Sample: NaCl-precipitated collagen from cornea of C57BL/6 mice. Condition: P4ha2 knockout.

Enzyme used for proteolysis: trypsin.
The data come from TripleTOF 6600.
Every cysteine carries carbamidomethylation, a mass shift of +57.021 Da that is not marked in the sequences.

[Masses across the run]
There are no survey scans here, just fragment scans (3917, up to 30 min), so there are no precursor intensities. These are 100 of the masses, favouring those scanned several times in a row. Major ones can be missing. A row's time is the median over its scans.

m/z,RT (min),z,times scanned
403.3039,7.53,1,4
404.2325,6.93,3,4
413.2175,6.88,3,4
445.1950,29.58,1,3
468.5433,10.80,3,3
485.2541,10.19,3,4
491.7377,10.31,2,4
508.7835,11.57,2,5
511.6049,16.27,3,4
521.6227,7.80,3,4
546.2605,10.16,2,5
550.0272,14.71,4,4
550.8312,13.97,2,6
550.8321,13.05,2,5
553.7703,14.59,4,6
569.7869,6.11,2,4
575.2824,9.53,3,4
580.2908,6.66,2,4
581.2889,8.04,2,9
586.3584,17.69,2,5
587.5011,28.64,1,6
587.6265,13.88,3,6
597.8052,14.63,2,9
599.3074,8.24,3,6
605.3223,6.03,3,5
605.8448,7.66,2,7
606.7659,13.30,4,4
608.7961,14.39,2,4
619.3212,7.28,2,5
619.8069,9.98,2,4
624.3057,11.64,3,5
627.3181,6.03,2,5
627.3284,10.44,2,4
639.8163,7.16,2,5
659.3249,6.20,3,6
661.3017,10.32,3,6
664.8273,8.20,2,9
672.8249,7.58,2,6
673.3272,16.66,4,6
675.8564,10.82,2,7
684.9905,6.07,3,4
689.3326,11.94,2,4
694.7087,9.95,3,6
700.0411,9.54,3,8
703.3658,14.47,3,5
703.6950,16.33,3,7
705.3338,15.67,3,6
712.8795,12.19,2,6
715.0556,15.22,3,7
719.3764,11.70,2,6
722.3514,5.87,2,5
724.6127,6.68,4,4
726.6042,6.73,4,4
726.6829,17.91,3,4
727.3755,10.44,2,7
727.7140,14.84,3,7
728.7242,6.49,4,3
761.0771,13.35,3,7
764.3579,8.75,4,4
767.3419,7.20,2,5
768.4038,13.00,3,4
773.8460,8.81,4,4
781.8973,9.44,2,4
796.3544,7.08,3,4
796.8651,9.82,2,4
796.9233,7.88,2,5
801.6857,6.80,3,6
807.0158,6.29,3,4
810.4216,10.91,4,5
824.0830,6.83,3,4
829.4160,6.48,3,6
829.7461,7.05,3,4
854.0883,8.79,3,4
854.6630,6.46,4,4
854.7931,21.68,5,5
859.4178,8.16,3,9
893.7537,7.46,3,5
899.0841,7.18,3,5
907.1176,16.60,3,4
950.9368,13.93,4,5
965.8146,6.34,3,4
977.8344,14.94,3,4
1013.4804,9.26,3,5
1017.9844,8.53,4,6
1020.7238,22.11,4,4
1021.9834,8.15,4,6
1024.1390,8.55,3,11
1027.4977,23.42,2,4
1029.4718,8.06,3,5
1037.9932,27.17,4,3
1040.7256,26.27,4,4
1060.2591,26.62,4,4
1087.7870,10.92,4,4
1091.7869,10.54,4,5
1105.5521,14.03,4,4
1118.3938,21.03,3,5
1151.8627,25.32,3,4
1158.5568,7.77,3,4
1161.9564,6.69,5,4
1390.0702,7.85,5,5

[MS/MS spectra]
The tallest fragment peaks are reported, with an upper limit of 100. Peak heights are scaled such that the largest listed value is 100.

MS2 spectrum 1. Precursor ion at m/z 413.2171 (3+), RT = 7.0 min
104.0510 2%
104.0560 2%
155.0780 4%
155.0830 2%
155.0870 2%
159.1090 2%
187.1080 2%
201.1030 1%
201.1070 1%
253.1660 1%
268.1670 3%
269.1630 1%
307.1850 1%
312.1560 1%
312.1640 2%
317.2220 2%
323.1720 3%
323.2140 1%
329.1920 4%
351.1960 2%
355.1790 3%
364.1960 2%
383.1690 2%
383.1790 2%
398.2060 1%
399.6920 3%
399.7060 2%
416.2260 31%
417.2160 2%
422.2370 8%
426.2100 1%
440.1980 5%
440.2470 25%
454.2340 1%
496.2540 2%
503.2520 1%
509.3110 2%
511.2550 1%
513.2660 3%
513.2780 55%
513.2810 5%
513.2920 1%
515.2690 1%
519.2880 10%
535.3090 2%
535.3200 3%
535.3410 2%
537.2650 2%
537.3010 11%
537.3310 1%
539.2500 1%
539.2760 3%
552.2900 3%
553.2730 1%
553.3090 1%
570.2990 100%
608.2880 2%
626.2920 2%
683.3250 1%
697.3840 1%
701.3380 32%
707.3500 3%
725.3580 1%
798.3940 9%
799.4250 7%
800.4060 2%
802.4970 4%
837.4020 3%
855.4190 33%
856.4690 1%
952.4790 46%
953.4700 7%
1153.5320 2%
Possible sequences:
#1 VSVPGPMGPSGPR	confident
Identified fragments: 329.1920 (y(3)), 416.2260 (y(4)), 513.2780 (y(5)), 570.2990 (y(6)), 701.3380 (y(7)), 798.3940 (y(8)), 399.7060 (y(8)^2), 855.4190 (y(9)), 952.4790 (y(10)), 187.1080 (b(2)), 440.2470 (b(5)), 537.3010 (b(6)), 725.3580 (b(8)), 312.1640 (y(3)-NH3), 496.2540 (y(5)-NH3), 552.2900 (y(6)-H2O), 553.2730 (y(6)-NH3), 683.3250 (y(7)-H2O), 837.4020 (y(9)-H2O), 268.1670 (b(3)-H2O), 422.2370 (b(5)-H2O), 519.2880 (b(6)-H2O), 707.3500 (b(8)-H2O), 509.3110 (a(6)), 155.0830 (internal-PG), 440.1980 (internal-PGPMG), 104.0510 (Imm-M)

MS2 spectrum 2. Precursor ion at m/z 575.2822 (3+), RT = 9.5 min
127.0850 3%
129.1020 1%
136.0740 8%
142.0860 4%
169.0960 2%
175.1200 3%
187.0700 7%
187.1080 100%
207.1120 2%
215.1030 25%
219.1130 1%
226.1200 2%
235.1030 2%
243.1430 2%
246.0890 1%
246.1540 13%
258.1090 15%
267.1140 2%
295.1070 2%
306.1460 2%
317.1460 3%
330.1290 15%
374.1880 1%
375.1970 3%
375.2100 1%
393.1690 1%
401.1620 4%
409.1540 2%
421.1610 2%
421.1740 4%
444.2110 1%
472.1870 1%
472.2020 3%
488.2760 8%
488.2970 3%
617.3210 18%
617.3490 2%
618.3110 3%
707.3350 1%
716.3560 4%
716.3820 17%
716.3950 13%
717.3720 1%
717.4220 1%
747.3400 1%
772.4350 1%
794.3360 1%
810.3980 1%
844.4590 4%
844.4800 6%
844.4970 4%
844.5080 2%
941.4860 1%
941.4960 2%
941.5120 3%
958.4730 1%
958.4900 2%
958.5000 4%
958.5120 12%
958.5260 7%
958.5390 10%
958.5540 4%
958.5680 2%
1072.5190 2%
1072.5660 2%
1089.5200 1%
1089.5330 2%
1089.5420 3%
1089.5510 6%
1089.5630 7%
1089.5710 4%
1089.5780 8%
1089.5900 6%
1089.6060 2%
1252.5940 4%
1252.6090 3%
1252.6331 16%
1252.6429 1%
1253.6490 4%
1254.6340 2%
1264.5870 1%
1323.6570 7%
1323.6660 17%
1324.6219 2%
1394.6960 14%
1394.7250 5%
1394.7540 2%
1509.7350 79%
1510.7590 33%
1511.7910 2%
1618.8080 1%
Possible sequences:
#1 DVDAAYMNKVELEAR	confident
Identified fragments: 175.1200 (y(1)), 246.1540 (y(2)), 375.1970 (y(3)), 488.2760 (y(4)), 617.3210 (y(5)), 716.3950 (y(6)), 844.4970 (y(7)), 958.5260 (y(8)), 1089.5710 (y(9)), 1252.6331 (y(10)), 1323.6660 (y(11)), 1394.6960 (y(12)), 1509.7350 (y(13)), 215.1030 (b(2)), 330.1290 (b(3)), 401.1620 (b(4)), 472.2020 (b(5)), 941.5120 (y(8)-NH3), 618.3110 (y(10)-NH3^2), 1089.5200 (b(10)-H2O), 187.1080 (a(2)), 187.0700 (internal-DA), 243.1430 (internal-NK), 246.0890 (internal-MN), 258.1090 (internal-DAA), 306.1460 (internal-AAY), 409.1540 (internal-YMN), 136.0740 (Imm-Y)

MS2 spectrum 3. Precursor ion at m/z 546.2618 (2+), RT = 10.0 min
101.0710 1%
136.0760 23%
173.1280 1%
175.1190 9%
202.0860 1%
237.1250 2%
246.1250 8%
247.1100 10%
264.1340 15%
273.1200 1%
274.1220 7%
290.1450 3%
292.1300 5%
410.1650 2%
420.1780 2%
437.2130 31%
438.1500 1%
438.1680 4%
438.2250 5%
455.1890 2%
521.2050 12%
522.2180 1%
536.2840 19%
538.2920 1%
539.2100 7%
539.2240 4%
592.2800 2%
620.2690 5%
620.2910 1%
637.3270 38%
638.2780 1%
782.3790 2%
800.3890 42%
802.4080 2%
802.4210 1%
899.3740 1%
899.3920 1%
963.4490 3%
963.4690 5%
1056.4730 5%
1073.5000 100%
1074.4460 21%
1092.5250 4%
Possible sequences:
#1 QYYTVFDR	confident
Identified fragments: 175.1190 (y(1)), 290.1450 (y(2)), 437.2130 (y(3)), 536.2840 (y(4)), 637.3270 (y(5)), 800.3890 (y(6)), 963.4490 (y(7)), 292.1300 (b(2)), 455.1890 (b(3)), 273.1200 (y(2)-NH3), 782.3790 (y(6)-H2O), 274.1220 (b(2)-H2O), 438.1680 (b(3)-NH3), 539.2100 (b(4)-NH3), 638.2780 (b(5)-NH3), 899.3920 (b(7)-H2O), 101.0710 (a(1)), 264.1340 (a(2)), 136.0760 (Imm-Y)

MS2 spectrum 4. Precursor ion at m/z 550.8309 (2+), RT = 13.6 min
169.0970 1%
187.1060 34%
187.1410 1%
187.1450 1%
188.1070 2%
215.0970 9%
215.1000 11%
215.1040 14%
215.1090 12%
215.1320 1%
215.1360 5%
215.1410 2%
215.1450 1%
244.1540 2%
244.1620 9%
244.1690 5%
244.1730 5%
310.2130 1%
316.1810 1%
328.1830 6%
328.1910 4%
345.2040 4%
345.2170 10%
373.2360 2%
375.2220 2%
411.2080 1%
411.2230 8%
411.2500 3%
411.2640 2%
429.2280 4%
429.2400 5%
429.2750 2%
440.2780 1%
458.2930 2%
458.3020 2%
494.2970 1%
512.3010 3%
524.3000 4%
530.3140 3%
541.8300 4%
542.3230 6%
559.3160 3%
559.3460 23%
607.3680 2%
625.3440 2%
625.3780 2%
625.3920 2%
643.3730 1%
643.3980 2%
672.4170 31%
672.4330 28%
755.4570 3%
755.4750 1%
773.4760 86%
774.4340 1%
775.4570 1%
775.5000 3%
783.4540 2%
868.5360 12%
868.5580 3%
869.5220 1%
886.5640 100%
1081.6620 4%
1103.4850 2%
Possible sequences:
#1 DVLTITLTPK	confident
Identified fragments: 244.1690 (y(2)), 345.2170 (y(3)), 458.2930 (y(4)), 559.3460 (y(5)), 672.4330 (y(6)), 773.4760 (y(7)), 886.5640 (y(8)), 215.1040 (b(2)), 328.1830 (b(3)), 429.2400 (b(4)), 542.3230 (b(5)), 643.3730 (b(6)), 440.2780 (y(4)-H2O), 755.4750 (y(7)-H2O), 868.5580 (y(8)-H2O), 869.5220 (y(8)-NH3), 411.2230 (b(4)-H2O), 524.3000 (b(5)-H2O), 625.3440 (b(6)-H2O), 187.1060 (a(2)), 541.8300 (prec-H2O^2), 187.1450 (internal-LT-CO), 215.1410 (internal-LT), 429.2750 (internal-LTIT), 188.1070 (a(2) isotope)

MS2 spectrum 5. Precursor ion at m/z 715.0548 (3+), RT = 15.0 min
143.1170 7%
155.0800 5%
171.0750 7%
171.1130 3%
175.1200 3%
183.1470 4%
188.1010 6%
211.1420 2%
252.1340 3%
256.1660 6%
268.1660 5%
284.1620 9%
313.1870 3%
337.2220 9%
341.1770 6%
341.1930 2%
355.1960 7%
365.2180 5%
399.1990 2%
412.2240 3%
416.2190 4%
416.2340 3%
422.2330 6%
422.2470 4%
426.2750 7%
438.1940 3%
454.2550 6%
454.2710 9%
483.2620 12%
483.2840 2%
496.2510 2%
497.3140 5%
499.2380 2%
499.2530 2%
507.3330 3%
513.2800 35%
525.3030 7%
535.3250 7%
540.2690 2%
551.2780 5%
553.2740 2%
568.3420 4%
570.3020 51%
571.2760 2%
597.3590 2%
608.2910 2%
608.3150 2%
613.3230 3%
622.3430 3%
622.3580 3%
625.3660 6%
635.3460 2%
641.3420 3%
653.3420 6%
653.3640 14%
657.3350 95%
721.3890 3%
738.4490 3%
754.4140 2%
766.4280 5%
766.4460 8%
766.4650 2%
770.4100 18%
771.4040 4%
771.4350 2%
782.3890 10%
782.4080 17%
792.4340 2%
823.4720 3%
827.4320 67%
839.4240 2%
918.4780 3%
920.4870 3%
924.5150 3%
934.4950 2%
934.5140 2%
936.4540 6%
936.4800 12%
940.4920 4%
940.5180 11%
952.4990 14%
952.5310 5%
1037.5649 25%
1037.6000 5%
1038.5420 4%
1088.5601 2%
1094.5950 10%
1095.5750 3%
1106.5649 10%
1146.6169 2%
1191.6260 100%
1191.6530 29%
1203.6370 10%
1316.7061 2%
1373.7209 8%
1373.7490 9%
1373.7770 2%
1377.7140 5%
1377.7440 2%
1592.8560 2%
Possible sequences:
#1 GLP(+15.99)GIAGALGEPGPLGISGPP(+15.99)GAR	leaning
Identified fragments: 175.1200 (y(1)), 416.2190 (y(4)), 513.2800 (y(5)), 570.3020 (y(6)), 657.3350 (y(7)), 770.4100 (y(8)), 827.4320 (y(9)), 940.5180 (y(10)), 1037.5649 (y(11)), 1094.5950 (y(12)), 1191.6530 (y(13)), 1377.7140 (y(15)), 171.1130 (b(2)), 284.1620 (b(3)), 341.1770 (b(4)), 454.2710 (b(5)), 525.3030 (b(6)), 653.3640 (b(8)), 766.4460 (b(9)), 823.4720 (b(10)), 952.4990 (b(11)), 1106.5649 (b(13)), 1203.6370 (b(14)), 1316.7061 (b(15)), 1373.7490 (b(16)), 399.1990 (y(4)-NH3), 496.2510 (y(5)-NH3), 553.2740 (y(6)-NH3), 635.3460 (b(8)-H2O), 934.4950 (b(11)-H2O), 1088.5601 (b(13)-H2O), 143.1170 (a(2)), 256.1660 (a(3)), 313.1870 (a(4)), 625.3660 (a(8)), 738.4490 (a(9)), 924.5150 (a(11)), 155.0800 (internal-PG), 171.0750 (internal-P(+15.99)G), 211.1420 (internal-PL), 252.1340 (internal-PGP), 268.1660 (internal-GPL), 355.1960 (internal-P(+15.99)GIA), 365.2180 (internal-PGPL), 535.3250 (internal-PGPLGI)

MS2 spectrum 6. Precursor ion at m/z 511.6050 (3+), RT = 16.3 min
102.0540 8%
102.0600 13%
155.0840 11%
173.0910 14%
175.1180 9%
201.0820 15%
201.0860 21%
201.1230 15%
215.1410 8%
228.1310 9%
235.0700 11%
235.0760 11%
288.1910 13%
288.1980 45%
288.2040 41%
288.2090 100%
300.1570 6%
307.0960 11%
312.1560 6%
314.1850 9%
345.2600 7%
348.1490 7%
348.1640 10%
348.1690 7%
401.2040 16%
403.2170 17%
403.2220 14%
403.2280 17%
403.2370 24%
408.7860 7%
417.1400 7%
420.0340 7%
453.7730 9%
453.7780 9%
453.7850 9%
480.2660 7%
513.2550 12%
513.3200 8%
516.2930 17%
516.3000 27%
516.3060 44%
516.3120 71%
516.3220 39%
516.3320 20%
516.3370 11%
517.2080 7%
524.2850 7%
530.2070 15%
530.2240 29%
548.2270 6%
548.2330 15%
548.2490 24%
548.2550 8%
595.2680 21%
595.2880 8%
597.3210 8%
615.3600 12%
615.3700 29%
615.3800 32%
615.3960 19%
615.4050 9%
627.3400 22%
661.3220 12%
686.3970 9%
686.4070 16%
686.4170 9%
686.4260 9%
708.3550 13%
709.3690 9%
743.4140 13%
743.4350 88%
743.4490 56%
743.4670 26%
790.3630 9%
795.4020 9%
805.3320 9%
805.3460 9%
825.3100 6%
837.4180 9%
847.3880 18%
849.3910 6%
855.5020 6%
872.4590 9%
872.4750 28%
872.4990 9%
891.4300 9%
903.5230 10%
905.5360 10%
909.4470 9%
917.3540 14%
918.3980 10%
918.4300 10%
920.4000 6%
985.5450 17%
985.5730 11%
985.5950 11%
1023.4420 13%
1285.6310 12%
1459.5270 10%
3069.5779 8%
Possible sequences:
#1 AEISM(+15.99)LEGAVLDIR	confident
Identified fragments: 175.1180 (y(1)), 288.2040 (y(2)), 403.2280 (y(3)), 516.3120 (y(4)), 615.3800 (y(5)), 686.4170 (y(6)), 743.4350 (y(7)), 872.4750 (y(8)), 985.5730 (y(9)), 201.0860 (b(2)), 401.2040 (b(4)), 548.2330 (b(5)), 661.3220 (b(6)), 790.3630 (b(7)), 847.3880 (b(8)), 918.4300 (b(9)), 530.2240 (b(5)-H2O), 597.3210 (b(6)-CH4SO), 173.0910 (a(2)), 300.1570 (internal-LEG), 102.0540 (Imm-E)

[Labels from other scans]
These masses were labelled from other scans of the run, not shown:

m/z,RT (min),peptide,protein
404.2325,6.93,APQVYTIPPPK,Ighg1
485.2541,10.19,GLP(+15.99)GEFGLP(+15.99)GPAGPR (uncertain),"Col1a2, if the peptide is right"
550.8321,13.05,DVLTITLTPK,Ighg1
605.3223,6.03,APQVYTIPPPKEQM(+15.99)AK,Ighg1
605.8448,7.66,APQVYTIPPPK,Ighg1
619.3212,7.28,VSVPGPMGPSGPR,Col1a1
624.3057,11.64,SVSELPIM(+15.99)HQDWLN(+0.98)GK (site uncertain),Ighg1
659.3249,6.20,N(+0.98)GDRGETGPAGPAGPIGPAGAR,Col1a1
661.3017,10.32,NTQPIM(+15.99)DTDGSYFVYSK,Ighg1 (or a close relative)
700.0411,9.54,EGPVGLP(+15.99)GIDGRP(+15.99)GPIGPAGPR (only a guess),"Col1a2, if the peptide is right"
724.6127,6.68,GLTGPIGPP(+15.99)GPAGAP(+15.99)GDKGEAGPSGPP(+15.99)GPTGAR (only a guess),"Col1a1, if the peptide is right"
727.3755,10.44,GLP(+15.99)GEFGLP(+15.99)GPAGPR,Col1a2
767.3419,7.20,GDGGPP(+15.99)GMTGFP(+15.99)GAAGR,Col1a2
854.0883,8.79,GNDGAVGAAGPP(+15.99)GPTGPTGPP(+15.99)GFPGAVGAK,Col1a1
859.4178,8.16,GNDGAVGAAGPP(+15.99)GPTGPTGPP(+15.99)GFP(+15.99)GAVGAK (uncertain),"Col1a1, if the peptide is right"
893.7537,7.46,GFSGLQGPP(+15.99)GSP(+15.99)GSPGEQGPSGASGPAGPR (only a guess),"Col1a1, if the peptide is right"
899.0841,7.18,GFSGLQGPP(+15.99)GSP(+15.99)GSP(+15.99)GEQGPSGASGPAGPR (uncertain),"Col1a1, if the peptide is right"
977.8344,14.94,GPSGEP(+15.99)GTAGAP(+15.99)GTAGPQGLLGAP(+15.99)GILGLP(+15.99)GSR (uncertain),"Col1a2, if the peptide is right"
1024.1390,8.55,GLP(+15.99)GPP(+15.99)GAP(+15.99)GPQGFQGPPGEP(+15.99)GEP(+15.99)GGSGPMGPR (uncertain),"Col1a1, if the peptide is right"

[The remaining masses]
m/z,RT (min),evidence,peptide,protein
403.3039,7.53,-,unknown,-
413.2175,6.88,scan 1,VSVPGPMGPSGPR,Col1a1
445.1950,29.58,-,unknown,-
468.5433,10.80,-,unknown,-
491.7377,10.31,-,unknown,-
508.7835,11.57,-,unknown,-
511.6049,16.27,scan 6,AEISM(+15.99)LEGAVLDIR,Glutathione S-transferase class-mu 26 kDa isozyme (P08515)
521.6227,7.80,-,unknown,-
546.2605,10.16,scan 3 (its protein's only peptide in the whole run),QYYTVFDR,"PGA of Sus scrofa, a contaminant (rests on one peptide)"
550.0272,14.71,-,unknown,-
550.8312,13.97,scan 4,DVLTITLTPK,Ighg1
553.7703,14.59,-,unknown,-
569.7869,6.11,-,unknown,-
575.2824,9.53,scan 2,DVDAAYMNKVELEAR,"Krt5 (or a close relative), a contaminant"
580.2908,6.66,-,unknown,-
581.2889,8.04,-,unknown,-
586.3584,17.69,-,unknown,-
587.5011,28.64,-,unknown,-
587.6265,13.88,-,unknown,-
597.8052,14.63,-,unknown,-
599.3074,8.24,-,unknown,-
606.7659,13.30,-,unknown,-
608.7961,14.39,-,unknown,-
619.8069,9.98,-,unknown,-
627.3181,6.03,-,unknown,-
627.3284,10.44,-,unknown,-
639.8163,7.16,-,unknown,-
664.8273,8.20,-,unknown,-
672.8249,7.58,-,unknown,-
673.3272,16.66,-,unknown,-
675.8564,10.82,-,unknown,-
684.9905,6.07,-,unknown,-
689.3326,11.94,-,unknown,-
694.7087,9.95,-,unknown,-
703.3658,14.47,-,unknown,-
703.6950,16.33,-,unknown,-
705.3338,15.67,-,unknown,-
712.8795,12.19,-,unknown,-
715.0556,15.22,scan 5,GLP(+15.99)GIAGALGEPGPLGISGPP(+15.99)GAR (uncertain),"Col1a2, if the peptide is right"
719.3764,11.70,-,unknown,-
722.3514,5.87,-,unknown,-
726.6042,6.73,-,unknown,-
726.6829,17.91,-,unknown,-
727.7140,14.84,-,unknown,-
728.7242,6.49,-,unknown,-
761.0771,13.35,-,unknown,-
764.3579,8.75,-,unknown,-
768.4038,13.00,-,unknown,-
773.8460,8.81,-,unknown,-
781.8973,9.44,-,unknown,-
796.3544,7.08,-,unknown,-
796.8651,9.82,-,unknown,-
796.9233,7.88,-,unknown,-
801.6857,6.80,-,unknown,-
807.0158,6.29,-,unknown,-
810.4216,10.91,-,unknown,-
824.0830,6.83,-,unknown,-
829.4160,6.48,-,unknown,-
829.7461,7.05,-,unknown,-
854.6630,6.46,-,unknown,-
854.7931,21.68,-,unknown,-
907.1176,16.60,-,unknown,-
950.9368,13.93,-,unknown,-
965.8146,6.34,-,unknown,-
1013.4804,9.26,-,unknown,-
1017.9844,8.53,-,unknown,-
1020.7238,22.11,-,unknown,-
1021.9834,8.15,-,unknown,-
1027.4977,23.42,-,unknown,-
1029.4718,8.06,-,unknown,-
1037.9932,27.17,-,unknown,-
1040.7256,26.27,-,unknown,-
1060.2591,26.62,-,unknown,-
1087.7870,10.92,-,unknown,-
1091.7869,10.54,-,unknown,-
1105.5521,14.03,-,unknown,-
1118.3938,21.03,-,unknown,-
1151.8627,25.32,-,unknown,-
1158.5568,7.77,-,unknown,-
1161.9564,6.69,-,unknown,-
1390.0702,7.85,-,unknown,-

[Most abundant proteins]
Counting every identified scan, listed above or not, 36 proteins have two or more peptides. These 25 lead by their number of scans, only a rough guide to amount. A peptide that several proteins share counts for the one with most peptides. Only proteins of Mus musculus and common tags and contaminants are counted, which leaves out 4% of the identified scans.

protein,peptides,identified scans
"Collagen alpha-1(I) chain (Col1a1, P11087)",29,66
"Ig gamma-1 chain C region, membrane-bound form (Ighg1, P01869)",9,58
IgE L chain kappa (A0A0D5ZY64),11,53
"Collagen alpha-2(I) chain (Col1a2, Q01149)",21,49
"Albumin (ALB, P02768, Homo sapiens), a common contaminant",10,14
"Immunoglobulin heavy constant gamma 2B (Ighg2b, P01867)",7,13
"Beta-galactosidase (lacZ, P00722, Escherichia coli)",11,11
"Immunoglobulin G-binding protein A (spa, P38507, Staphylococcus aureus), a common contaminant",7,10
Ig kappa chain V-II region 7S34.1 (P01630),2,10
"Glutathione S-transferase class-mu 26 kDa isozyme (P08515, Schistosoma japonicum)",4,9
Anti-lipoteichoic acid heavy chain variable region (Q2VT26),3,9
"Tubulin beta-5 chain (Tubb5, P99024) (or a close relative)",8,8
Ig gamma-3 chain C region (P03987),4,6
"Keratin, type II cytoskeletal 5 (Krt5, Q922U2), a common contaminant",3,6
"Tubulin alpha-1A chain (Tuba1a, P68369) (or a close relative)",5,5
"Streptavidin (P22629, Streptomyces avidinii), a common contaminant",4,5
"Cytochrome c (CYCS, P62894, Bos taurus), a common contaminant",3,5
"Actin, cytoplasmic 2 (Actg1, P63260) (or a close relative)",4,4
"Elongation factor 1-alpha 1 (Eef1a1, P10126)",4,4
"Histone H2A type 1-B (H2ac4, C0HKE1) (or a close relative)",2,4
"Heat shock protein HSP 90-beta (Hsp90ab1, P11499)",3,3
"Heat shock cognate 71 kDa protein (Hspa8, P63017)",3,3
"Eukaryotic translation initiation factor 4B (Eif4b, Q8BGD9)",3,3
"Collagen alpha-1(III) chain (Col3a1, P08121)",3,3
"ATP synthase F(1) complex subunit alpha, mitochondrial (Atp5f1a, Q03265)",3,3